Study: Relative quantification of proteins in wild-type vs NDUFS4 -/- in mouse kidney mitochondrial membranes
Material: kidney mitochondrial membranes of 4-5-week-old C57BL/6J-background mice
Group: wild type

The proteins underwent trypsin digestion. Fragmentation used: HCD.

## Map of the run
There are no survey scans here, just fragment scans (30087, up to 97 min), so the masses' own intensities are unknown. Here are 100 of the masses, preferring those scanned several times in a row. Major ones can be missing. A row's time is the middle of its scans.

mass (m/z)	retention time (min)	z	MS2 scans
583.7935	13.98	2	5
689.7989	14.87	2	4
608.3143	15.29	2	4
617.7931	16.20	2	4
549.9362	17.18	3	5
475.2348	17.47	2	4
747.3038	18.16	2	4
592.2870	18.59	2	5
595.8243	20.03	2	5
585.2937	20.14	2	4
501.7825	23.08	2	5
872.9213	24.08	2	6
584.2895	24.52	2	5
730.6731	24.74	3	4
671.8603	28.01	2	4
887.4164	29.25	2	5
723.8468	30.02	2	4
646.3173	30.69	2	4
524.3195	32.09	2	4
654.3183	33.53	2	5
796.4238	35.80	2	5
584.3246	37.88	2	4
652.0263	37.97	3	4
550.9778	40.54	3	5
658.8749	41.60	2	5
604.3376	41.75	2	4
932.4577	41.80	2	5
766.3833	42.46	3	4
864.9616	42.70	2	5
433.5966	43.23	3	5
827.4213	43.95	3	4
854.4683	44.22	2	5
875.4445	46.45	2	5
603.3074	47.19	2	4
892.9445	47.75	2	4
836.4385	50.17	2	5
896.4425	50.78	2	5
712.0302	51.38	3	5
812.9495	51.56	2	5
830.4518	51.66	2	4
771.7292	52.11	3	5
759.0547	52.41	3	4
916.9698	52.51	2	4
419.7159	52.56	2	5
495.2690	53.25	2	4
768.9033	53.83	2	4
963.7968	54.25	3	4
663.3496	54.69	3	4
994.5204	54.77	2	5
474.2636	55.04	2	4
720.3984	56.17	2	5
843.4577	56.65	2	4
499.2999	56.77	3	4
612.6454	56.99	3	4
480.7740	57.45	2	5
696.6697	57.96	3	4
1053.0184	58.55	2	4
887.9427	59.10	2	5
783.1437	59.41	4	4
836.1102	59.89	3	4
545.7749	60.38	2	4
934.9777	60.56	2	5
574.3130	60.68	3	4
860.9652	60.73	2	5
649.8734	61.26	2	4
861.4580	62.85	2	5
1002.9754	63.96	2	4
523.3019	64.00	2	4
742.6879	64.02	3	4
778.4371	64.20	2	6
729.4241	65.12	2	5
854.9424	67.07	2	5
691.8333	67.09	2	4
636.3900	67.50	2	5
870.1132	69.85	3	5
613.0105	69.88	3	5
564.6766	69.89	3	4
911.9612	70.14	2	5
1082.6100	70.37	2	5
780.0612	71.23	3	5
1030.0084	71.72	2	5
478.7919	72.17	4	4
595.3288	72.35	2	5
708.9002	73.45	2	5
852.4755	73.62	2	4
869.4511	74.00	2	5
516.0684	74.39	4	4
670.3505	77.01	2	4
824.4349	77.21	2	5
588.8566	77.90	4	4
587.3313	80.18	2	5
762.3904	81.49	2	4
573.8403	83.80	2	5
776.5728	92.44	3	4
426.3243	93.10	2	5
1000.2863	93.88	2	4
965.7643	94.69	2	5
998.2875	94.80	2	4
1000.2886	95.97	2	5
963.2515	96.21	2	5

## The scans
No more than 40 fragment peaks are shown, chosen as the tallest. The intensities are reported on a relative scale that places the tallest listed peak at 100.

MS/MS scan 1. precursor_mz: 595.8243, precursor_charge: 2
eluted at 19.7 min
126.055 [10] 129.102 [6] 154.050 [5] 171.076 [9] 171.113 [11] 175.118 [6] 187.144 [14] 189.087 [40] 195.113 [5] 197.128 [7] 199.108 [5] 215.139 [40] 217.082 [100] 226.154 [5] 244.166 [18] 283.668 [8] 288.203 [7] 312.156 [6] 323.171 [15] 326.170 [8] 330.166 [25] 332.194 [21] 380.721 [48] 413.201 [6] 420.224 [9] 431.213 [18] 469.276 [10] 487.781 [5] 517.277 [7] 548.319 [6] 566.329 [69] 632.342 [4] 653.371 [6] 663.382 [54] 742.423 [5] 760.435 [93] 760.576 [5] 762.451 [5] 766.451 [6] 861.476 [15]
ID: SEITPPPPQPK
Estimated probability: 99%
Other possibilities: none found
Labelled peaks: 129.102 = y1-H2O | 171.113 = internal TP-CO | 187.144 = internal IT-CO | 189.087 = a2 | 195.113 = internal PP | 197.128 = internal IT-H2O | 199.108 = internal TP | 215.139 = internal IT | 217.082 = b2 | 226.154 = y2-H2O | 244.166 = y2 | 283.668 = y5^2 | 312.156 = b3-H2O | 323.171 = internal PPQ | 330.166 = b3 | 332.194 = y6^2 | 380.721 = y7^2 | 413.201 = b4-H2O | 420.224 = internal PPPQ | 431.213 = b4 | 469.276 = y4 | 517.277 = internal PPPPQ | 566.329 = y5 | 663.382 = y6 | 760.435 = y7 | 861.476 = y8

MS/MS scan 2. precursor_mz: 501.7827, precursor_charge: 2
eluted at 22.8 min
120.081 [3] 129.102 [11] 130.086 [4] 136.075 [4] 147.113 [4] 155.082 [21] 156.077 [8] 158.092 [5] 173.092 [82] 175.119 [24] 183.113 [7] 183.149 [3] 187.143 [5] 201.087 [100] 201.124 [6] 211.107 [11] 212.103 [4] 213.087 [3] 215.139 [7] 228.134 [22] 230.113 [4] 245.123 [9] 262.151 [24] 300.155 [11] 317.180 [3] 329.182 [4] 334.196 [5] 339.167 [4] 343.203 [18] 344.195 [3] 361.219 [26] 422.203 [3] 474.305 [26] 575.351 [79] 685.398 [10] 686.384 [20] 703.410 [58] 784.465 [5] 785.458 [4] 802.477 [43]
ID: AEVQTLVSR
Estimated probability: 99%
Other possibilities: none found
Labelled peaks: 158.092 = y1-NH3 | 173.092 = a2 | 175.119 = y1 | 187.143 = internal TL-CO | 201.087 = b2 | 212.103 = internal QT-H2O | 215.139 = internal TL | 228.134 = internal VQ | 230.113 = internal QT | 245.123 = y2-NH3 | 262.151 = y2 | 300.155 = b3 | 329.182 = internal VQT | 344.195 = y3-NH3 | 361.219 = y3 | 474.305 = y4 | 575.351 = y5 | 685.398 = y6-H2O | 686.384 = y6-NH3 | 703.410 = y6 | 784.465 = y7-H2O | 785.458 = y7-NH3 | 802.477 = y7

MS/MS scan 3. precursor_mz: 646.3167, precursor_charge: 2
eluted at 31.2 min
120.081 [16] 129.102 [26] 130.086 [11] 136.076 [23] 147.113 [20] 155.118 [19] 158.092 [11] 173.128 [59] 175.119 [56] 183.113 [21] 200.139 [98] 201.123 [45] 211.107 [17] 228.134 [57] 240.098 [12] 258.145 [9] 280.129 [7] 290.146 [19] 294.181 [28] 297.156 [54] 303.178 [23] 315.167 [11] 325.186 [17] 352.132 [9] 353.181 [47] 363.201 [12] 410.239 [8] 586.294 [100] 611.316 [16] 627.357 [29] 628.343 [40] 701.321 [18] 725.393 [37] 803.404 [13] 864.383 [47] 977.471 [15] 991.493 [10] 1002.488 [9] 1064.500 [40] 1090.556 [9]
ID: NLSIYDGPEQR
Estimated probability: 99%
Other possibilities: none found
Labelled peaks: 136.076 = Imm-Y | 158.092 = y1-NH3 | 173.128 = internal LS-CO | 175.119 = y1 | 183.113 = internal LS-H2O | 200.139 = a2 | 201.123 = internal LS | 211.107 = b2-NH3 | 228.134 = b2 | 297.156 = b3-H2O | 303.178 = y2 | 315.167 = b3 | 410.239 = b4-H2O | 586.294 = y5 | 701.321 = y6 | 864.383 = y7 | 977.471 = y8 | 1064.500 = y9

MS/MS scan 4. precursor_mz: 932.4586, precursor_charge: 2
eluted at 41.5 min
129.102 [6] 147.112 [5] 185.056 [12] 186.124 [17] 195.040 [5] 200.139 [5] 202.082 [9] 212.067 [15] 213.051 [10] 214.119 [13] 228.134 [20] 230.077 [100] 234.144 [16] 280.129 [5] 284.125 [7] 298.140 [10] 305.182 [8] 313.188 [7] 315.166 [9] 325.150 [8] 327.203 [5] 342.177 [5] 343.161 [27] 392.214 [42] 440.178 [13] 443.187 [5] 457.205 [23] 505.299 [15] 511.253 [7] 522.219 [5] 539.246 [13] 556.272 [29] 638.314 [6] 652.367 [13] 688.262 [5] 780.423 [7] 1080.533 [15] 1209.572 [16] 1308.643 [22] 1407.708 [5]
ID: DNINVVEGNEQFISASK
Estimated probability: 99%
Other possibilities: none found
Labelled peaks: 129.102 = y1-H2O | 147.112 = y1 | 186.124 = internal NV-CO | 200.139 = internal NI-CO | 202.082 = a2 | 212.067 = b2-H2O | 213.051 = b2-NH3 | 214.119 = internal NV | 228.134 = internal NI | 230.077 = b2 | 234.144 = y2 | 305.182 = y3 | 313.188 = internal NVV | 315.166 = a3 | 325.150 = b3-H2O | 327.203 = internal INV | 342.177 = internal NIN | 343.161 = b3 | 392.214 = y4 | 440.178 = b4-NH3 | 457.205 = b4 | 505.299 = y5 | 539.246 = b5-NH3 | 556.272 = b5 | 638.314 = b6-NH3 | 652.367 = y6 | 780.423 = y7 | 1080.533 = y10 | 1209.572 = y11 | 1308.643 = y12 | 1407.708 = y13

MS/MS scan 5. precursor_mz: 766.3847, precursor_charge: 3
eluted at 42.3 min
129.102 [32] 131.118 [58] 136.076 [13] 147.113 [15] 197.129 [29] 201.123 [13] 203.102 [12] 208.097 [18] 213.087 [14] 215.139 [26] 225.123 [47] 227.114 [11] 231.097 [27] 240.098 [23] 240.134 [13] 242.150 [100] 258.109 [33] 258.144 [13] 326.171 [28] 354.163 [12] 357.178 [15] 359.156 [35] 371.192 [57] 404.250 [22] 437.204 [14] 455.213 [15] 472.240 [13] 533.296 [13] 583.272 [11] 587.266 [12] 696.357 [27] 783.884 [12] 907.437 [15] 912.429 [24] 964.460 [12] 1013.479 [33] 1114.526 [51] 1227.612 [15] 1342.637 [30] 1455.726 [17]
ID: IQEITEQLDITTSEYEKEK
Estimated probability: 99%
Other possibilities: none found
Labelled peaks: 129.102 = y1-H2O | 136.076 = Imm-Y | 147.113 = y1 | 197.129 = internal IT-H2O | 203.102 = internal TT | 213.087 = internal TE-H2O | 215.139 = internal IT | 225.123 = b2-NH3 | 231.097 = internal TE | 240.098 = internal QE-H2O | 242.150 = b2 | 258.109 = internal QE | 258.144 = y2-H2O | 354.163 = b3-NH3 | 357.178 = internal QLD | 359.156 = internal TEQ | 371.192 = b3 | 404.250 = y3 | 472.240 = internal QEIT | 533.296 = y4 | 696.357 = y5 | 783.884 = y13-NH3^2 | 907.437 = y15^2 | 912.429 = y7 | 1013.479 = y8 | 1114.526 = y9 | 1227.612 = y10 | 1342.637 = y11 | 1455.726 = y12

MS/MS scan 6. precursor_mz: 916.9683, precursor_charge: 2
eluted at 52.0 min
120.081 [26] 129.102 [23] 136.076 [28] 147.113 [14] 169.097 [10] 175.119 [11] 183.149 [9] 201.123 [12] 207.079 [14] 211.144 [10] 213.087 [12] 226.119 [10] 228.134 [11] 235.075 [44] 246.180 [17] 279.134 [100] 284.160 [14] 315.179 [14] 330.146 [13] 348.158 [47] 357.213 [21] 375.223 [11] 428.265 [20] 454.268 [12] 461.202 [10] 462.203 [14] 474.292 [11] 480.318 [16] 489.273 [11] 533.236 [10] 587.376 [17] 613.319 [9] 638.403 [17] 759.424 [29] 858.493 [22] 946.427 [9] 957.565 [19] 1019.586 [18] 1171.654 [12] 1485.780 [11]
ID: M(ox)SINAEDVVVGDLVEVK
Estimated probability: 99%
Other possibilities: none found
Labelled peaks: 129.102 = y1-H2O | 147.113 = y1 | 201.123 = internal SI | 207.079 = a2 | 228.134 = internal IN | 235.075 = b2 | 246.180 = y2 | 284.160 = b3-CH4SO | 330.146 = b3-H2O | 348.158 = b3 | 357.213 = y3-H2O | 375.223 = y3 | 462.203 = b4 | 474.292 = y4 | 533.236 = b5 | 587.376 = y5 | 759.424 = y7 | 858.493 = y8 | 957.565 = y9 | 1171.654 = y11 | 1485.780 = y14

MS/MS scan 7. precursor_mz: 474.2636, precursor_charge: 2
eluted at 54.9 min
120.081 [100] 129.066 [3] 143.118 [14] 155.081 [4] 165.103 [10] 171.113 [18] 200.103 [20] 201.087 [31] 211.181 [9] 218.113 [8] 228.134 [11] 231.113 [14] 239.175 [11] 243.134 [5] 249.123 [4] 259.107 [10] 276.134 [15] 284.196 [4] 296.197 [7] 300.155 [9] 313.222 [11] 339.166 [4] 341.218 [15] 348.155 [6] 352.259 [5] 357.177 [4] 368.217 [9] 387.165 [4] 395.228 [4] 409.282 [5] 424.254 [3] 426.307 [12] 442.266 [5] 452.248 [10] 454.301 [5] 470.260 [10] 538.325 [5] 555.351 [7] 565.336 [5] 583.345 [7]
ID: LGLGLEFQA
Estimated probability: 99%
Other possibilities: none found
Labelled peaks: 120.081 = Imm-F | 143.118 = a2 | 171.113 = b2 | 200.103 = y2-H2O | 201.087 = y2-NH3 | 218.113 = y2 | 228.134 = internal GLG | 243.134 = internal LE | 276.134 = internal FQ | 284.196 = b3 | 300.155 = internal GLE | 313.222 = a4 | 341.218 = b4 | 348.155 = y3-NH3 | 426.307 = a5 | 454.301 = b5 | 555.351 = a6 | 565.336 = b6-H2O | 583.345 = b6

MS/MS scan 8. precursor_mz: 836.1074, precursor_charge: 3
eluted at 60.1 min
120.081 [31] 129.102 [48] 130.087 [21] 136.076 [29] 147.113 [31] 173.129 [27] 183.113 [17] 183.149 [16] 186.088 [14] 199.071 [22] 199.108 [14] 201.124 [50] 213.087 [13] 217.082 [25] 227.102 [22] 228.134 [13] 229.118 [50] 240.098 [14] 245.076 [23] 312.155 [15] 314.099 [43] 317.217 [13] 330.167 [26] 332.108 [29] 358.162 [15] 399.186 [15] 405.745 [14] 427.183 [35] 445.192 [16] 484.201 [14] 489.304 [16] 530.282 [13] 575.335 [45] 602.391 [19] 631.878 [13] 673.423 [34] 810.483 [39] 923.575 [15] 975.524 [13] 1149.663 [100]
ID: IN(deam)ESIGQGDLSELPELHALTAGLK
Estimated probability: 95%
Other possibilities: none found
Labelled peaks: 129.102 = y1-H2O | 130.087 = y1-NH3 | 147.113 = y1 | 186.088 = internal GQ | 199.071 = internal ES-H2O | 199.108 = internal PE-CO | 201.124 = a2 | 217.082 = internal ES | 227.102 = internal PE | 229.118 = b2 | 245.076 = internal N(deam)E | 314.099 = internal N(deam)ES-H2O | 317.217 = y3 | 330.167 = a3 | 332.108 = internal N(deam)ES | 358.162 = b3 | 405.745 = y8^2 | 427.183 = b4-H2O | 445.192 = b4 | 489.304 = y5 | 575.335 = y11^2 | 602.391 = y6 | 631.878 = y12^2 | 673.423 = y7 | 810.483 = y8 | 923.575 = y9 | 1149.663 = y11

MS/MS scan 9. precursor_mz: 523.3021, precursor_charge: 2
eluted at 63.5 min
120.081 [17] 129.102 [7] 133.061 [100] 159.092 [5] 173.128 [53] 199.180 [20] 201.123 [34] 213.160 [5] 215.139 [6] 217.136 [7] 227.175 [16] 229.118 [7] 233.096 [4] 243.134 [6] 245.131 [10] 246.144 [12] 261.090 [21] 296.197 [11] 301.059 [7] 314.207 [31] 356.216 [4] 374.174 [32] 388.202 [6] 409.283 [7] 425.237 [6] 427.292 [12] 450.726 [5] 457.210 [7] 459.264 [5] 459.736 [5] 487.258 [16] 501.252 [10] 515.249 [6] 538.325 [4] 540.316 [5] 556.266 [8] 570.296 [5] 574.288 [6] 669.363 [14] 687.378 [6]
ID: TVLIMELIN
Estimated probability: 99%
Other possibilities: none found
Labelled peaks: 133.061 = y1 | 173.128 = a2 | 199.180 = internal LI-CO | 201.123 = b2 | 213.160 = internal VL | 215.139 = internal EL-CO | 217.136 = internal IM-CO | 227.175 = internal LI | 229.118 = y2-NH3 | 233.096 = internal ME-CO | 243.134 = internal EL | 245.131 = internal IM | 246.144 = y2 | 261.090 = internal ME | 296.197 = b3-H2O | 314.207 = b3 | 356.216 = internal ELI | 374.174 = internal IME | 409.283 = b4-H2O | 427.292 = b4 | 487.258 = internal LIME | 540.316 = b5-H2O | 669.363 = b6-H2O | 687.378 = b6

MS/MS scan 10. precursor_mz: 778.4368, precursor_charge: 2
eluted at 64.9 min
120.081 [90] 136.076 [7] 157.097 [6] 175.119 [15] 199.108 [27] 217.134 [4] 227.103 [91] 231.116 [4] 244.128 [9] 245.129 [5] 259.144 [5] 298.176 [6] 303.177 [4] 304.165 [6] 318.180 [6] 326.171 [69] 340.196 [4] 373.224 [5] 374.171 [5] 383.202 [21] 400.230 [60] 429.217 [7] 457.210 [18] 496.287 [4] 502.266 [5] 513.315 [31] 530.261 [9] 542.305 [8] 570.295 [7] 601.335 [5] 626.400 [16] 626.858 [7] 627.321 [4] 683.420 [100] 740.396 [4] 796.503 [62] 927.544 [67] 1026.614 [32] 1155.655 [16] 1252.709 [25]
ID: VGFPEVMLGILPGAR
Estimated probability: 99%
Other possibilities: none found
Labelled peaks: 120.081 = Imm-F | 157.097 = b2 | 175.119 = y1 | 199.108 = internal PE-CO | 217.134 = internal FP-CO | 227.103 = internal PE | 231.116 = internal VM | 245.129 = internal FP | 303.177 = y3 | 304.165 = b3 | 326.171 = internal PEV | 374.171 = internal FPE | 400.230 = y4 | 457.210 = internal PEVM | 496.287 = y5-NH3 | 502.266 = a5 | 513.315 = y5 | 530.261 = b5 | 570.295 = internal PEVML | 626.400 = y6 | 626.858 = y12^2 | 627.321 = internal PEVMLG | 683.420 = y7 | 796.503 = y8 | 927.544 = y9 | 1026.614 = y10 | 1155.655 = y11 | 1252.709 = y12

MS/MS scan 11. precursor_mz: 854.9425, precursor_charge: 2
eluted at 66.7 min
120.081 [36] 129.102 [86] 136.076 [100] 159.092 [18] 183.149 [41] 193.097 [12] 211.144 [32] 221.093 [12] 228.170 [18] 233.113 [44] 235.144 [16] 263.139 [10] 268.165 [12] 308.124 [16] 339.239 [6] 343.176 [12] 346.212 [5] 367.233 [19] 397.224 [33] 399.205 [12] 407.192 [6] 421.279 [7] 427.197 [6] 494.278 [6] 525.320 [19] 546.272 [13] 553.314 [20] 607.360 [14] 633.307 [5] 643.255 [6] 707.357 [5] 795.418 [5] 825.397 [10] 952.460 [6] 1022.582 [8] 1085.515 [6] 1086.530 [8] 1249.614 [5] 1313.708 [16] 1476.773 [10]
ID: VKPIWPIGMFSGYVD
Estimated probability: 85%
Other possibilities: none found
Labelled peaks: 120.081 = Imm-F | 136.076 = Imm-Y | 159.092 = Imm-W | 193.097 = internal GY-CO | 211.144 = b2-NH3 | 221.093 = internal GY | 228.170 = b2 | 233.113 = y2 | 235.144 = internal YV-CO | 263.139 = internal YV | 268.165 = internal PIG | 308.124 = internal SGY | 339.239 = internal KPI | 397.224 = internal PIW | 399.205 = internal PIGM | 407.192 = internal SGYV | 421.279 = b4-NH3 | 494.278 = internal PIWP | 525.320 = internal KPIW | 546.272 = internal PIGMF | 607.360 = b5-NH3 | 633.307 = internal PIGMFS | 1022.582 = b9 | 1313.708 = b12 | 1476.773 = b13

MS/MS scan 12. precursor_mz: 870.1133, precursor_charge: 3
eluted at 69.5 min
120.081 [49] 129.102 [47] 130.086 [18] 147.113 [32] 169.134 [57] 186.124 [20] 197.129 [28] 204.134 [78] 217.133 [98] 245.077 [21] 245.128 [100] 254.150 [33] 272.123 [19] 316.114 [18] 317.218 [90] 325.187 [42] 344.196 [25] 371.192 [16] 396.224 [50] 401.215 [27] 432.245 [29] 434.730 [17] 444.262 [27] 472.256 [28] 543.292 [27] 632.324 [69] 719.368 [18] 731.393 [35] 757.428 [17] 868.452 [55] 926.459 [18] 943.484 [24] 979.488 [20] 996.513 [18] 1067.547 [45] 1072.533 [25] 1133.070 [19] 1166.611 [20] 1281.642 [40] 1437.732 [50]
ID: FPVGAATLADEVGVDVAQHVAEDLGK
Estimated probability: 98%
Other possibilities: none found
Labelled peaks: 120.081 = Imm-F | 129.102 = y1-H2O | 130.086 = y1-NH3 | 147.113 = y1 | 169.134 = internal PV-CO | 186.124 = y2-H2O | 197.129 = internal PV | 204.134 = y2 | 217.133 = a2 | 245.077 = internal DE | 245.128 = b2 | 254.150 = internal PVG | 272.123 = internal GVD | 316.114 = internal ADE | 317.218 = y3 | 325.187 = internal PVGA | 344.196 = b3 | 371.192 = internal VGVD | 396.224 = internal PVGAA | 401.215 = b4 | 432.245 = y4 | 434.730 = y8^2 | 444.262 = a5 | 472.256 = b5 | 543.292 = b6 | 632.324 = y6 | 719.368 = y14^2 | 731.393 = y7 | 757.428 = b8 | 868.452 = y8 | 926.459 = y18^2 | 943.484 = b10 | 979.488 = y9-NH3 | 996.513 = y9 | 1067.547 = y10 | 1072.533 = b11 | 1133.070 = y23^2 | 1166.611 = y11 | 1281.642 = y12 | 1437.732 = y14

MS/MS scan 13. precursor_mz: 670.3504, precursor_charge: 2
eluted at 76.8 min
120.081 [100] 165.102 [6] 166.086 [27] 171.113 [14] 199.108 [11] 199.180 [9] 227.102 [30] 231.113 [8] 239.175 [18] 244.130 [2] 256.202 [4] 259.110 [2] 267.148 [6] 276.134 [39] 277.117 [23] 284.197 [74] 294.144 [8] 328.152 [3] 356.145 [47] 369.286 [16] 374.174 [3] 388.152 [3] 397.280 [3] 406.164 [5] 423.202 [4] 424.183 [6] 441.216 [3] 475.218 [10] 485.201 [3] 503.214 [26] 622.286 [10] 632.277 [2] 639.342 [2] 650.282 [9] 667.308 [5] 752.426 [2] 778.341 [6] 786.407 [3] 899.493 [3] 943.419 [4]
ID: LGLIPEEFFQF
Estimated probability: 99%
Other possibilities: none found
Labelled peaks: 120.081 = Imm-F | 166.086 = y1 | 171.113 = b2 | 199.108 = internal PE-CO | 227.102 = internal PE | 256.202 = a3 | 276.134 = y2-H2O | 277.117 = y2-NH3 | 284.197 = b3 | 294.144 = y2 | 356.145 = internal PEE | 369.286 = a4 | 397.280 = b4 | 423.202 = y3-H2O | 424.183 = y3-NH3 | 441.216 = y3 | 503.214 = internal PEEF | 650.282 = internal PEEFF | 752.426 = b7 | 778.341 = internal PEEFFQ | 899.493 = b8 | 943.419 = y7

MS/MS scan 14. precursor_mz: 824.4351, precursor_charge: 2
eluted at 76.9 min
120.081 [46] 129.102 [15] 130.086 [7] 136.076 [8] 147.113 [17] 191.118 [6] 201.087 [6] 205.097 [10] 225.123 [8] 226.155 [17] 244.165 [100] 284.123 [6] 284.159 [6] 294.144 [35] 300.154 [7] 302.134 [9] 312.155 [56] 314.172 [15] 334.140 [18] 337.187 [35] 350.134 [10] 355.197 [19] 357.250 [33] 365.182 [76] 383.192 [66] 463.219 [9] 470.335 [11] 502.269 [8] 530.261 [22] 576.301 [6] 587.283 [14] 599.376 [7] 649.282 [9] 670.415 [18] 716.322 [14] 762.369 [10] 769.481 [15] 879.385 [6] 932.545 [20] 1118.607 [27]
ID: (pyro)-QLSAFGEYVAEILPK
Estimated probability: 99%
Other possibilities: none found
Labelled peaks: 120.081 = Imm-F | 129.102 = y1-H2O | 130.086 = y1-NH3 | 136.076 = Imm-Y | 147.113 = y1 | 201.087 = internal AE | 205.097 = internal FG | 225.123 = b2 | 226.155 = y2-H2O | 244.165 = y2 | 284.159 = a3 | 294.144 = b3-H2O | 300.154 = internal VAE | 312.155 = b3 | 314.172 = internal AEI | 334.140 = internal FGE | 350.134 = internal GEY | 355.197 = a4 | 357.250 = y3 | 365.182 = b4-H2O | 383.192 = b4 | 463.219 = internal EYVA | 470.335 = y4 | 502.269 = a5 | 530.261 = b5 | 587.283 = b6 | 599.376 = y5 | 670.415 = y6 | 716.322 = b7 | 769.481 = y7 | 879.385 = b8 | 932.545 = y8 | 1118.607 = y10

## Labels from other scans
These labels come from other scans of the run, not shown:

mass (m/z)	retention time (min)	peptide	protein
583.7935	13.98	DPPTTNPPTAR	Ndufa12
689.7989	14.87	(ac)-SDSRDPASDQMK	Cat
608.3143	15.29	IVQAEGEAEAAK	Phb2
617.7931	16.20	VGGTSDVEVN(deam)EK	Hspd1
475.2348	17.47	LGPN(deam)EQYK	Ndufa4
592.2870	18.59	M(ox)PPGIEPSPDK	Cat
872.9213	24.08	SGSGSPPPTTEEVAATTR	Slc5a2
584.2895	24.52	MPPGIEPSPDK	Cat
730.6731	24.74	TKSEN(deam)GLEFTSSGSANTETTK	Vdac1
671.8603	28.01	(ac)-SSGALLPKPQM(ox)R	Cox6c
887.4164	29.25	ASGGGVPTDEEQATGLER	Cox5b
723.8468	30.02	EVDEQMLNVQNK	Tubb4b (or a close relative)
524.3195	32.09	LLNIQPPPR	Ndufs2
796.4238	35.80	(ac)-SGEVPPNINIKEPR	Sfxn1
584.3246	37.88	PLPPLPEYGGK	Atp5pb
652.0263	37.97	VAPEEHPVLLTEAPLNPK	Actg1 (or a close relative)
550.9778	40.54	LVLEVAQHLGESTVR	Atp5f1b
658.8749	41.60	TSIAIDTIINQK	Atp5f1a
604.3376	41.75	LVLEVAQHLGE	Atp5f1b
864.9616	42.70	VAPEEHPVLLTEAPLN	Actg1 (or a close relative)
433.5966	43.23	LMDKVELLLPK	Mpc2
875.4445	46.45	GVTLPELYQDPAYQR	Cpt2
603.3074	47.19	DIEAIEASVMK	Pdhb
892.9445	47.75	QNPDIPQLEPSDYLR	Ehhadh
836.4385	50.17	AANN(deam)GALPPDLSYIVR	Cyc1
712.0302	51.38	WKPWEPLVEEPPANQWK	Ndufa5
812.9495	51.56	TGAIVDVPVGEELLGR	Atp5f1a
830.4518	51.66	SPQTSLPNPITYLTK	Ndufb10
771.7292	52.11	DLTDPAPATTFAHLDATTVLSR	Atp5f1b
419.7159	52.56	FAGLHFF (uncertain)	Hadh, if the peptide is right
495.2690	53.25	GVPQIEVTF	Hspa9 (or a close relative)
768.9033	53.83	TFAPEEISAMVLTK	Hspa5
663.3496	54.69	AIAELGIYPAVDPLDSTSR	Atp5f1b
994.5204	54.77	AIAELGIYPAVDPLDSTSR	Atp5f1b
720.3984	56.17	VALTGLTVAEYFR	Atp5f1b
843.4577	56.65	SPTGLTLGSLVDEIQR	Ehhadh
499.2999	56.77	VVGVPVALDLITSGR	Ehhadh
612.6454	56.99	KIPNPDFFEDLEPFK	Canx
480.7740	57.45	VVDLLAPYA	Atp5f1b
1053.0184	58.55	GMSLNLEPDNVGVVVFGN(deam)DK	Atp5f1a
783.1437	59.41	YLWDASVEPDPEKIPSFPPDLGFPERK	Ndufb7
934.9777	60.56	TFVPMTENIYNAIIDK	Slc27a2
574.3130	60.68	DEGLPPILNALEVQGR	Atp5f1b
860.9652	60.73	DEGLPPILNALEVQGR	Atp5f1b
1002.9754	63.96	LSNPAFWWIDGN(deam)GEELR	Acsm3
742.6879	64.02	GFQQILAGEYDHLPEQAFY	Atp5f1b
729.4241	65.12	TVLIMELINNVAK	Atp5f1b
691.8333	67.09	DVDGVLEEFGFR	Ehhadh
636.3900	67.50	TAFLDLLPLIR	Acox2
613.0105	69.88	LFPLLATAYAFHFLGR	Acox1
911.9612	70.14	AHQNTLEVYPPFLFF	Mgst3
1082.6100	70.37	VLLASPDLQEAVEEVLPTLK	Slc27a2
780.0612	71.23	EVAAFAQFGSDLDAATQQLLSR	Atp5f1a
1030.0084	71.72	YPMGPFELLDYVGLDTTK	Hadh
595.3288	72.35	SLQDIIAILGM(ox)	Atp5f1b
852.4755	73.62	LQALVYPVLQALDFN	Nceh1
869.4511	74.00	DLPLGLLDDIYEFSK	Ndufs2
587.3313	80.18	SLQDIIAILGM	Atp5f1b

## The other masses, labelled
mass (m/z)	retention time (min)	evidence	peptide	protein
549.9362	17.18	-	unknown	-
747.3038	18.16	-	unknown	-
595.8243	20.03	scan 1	SEITPPPPQPK	Dbt
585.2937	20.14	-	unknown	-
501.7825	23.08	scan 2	AEVQTLVSR	Chdh
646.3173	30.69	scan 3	NLSIYDGPEQR	Etfdh
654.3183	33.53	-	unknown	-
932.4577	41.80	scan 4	DNINVVEGNEQFISASK	PRSS1 of Bos taurus, a contaminant
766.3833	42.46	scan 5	IQEITEQLDITTSEYEKEK	Hspd1
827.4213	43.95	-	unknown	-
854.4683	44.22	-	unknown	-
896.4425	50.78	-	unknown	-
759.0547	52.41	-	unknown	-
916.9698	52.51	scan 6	M(ox)SINAEDVVVGDLVEVK	Atp1a1
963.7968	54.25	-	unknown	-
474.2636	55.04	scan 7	LGLGLEFQA	Vdac1
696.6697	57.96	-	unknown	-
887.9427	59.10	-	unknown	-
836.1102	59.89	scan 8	IN(deam)ESIGQGDLSELPELHALTAGLK	Acox1
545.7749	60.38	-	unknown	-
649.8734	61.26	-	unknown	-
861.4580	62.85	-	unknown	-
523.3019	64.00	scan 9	TVLIMELIN	Atp5f1b
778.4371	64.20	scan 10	VGFPEVMLGILPGAR	Ehhadh
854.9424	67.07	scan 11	VKPIWPIGMFSGYVD	Acsm2
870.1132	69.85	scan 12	FPVGAATLADEVGVDVAQHVAEDLGK	Hadha
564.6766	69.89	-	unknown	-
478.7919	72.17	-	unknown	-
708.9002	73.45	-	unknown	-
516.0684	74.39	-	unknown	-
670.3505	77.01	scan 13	LGLIPEEFFQF	Atp5pb
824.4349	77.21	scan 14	(pyro)-QLSAFGEYVAEILPK	Ndufs3
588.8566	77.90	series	probably a PEG-type polymer or detergent, one of a series with steps of C2H4O	-
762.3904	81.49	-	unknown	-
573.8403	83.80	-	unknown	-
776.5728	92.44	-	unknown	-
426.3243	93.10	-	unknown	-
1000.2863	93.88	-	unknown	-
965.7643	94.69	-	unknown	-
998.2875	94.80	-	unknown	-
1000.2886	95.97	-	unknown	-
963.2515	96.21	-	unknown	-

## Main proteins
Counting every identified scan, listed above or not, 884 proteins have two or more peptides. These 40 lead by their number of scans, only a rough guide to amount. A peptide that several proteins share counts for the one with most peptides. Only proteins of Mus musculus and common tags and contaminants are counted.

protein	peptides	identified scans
ATP synthase F(1) complex catalytic subunit beta, mitochondrial (Atp5f1b, P56480)	131	461
ATP synthase F(1) complex subunit alpha, mitochondrial (Atp5f1a, Q03265)	103	332
Peroxisomal bifunctional enzyme (Ehhadh, Q9DBM2)	111	228
Sodium/potassium-transporting ATPase subunit alpha-1 (Atp1a1, Q8VDN2)	83	171
Low-density lipoprotein receptor-related protein 2 (Lrp2, A2ARV4)	120	157
Peroxisomal acyl-coenzyme A oxidase 1 (Acox1, Q9R0H0)	71	150
Actin, cytoplasmic 2 (Actg1, P63260) (or a close relative)	51	122
Catalase (Cat, P24270)	55	119
Acyl-coenzyme A synthetase ACSM2, mitochondrial (Acsm2, Q8K0L3)	55	116
Long-chain fatty acid transport protein 2 (Slc27a2, O35488)	49	111
60 kDa heat shock protein, mitochondrial (Hspd1, P63038)	51	107
Keratin, type II cytoskeletal 1 (KRT1, P04264, Homo sapiens), a common contaminant	49	103
Trifunctional enzyme subunit alpha, mitochondrial (Hadha, Q8BMS1)	48	99
ADP/ATP translocase 2 (Slc25a5, P51881)	45	99
Spectrin alpha chain, non-erythrocytic 1 (Sptan1, P16546)	75	87
Hydroxyacyl-coenzyme A dehydrogenase, mitochondrial (Hadh, Q61425)	33	85
Spectrin beta chain, non-erythrocytic 1 (Sptbn1, Q62261)	63	82
Succinate dehydrogenase [ubiquinone] flavoprotein subunit, mitochondrial (Sdha, Q8K2B3)	44	81
Aconitate hydratase, mitochondrial (Aco2, Q99KI0)	51	80
Clathrin heavy chain 1 (Cltc, Q68FD5)	57	79
Cytochrome P450 4B1 (Cyp4b1, Q64462)	42	79
Cytochrome b-c1 complex subunit 1, mitochondrial (Uqcrc1, Q9CZ13)	40	79
Pyruvate carboxylase, mitochondrial (Pc, Q05920)	55	78
Meprin A subunit alpha (Mep1a, P28825)	32	76
Solute carrier family 25 member 3 (Slc25a3, Q8VEM8)	31	76
ATP synthase peripheral stalk subunit d, mitochondrial (Atp5pd, Q9DCX2)	29	75
Glutamate dehydrogenase 1, mitochondrial (Glud1, P26443)	39	74
Aminopeptidase N (Anpep, P97449)	49	72
Stress-70 protein, mitochondrial (Hspa9, P38647)	37	71
NADH-ubiquinone oxidoreductase 75 kDa subunit, mitochondrial (Ndufs1, Q91VD9)	43	70
MICOS complex subunit Mic60 (Immt, Q8CAQ8)	42	70
Ezrin (Ezr, P26040)	34	67
Na(+)/H(+) exchange regulatory cofactor NHE-RF3 (Pdzk1, Q9JIL4)	31	67
Cadherin-16 (Cdh16, O88338)	38	66
Keratin, type I cytoskeletal 9 (KRT9, P35527, Homo sapiens), a common contaminant	37	66
2-oxoglutarate dehydrogenase complex component E1 (Ogdh, Q60597)	41	65
Villin-1 (Vil1, Q62468)	39	64
Glycine N-acyltransferase-like protein Keg1 (Keg1, Q9DCY0)	37	64
NADH dehydrogenase [ubiquinone] iron-sulfur protein 2, mitochondrial (Ndufs2, Q91WD5)	33	64
Cytochrome c oxidase subunit 5A, mitochondrial (Cox5a, P12787)	28	64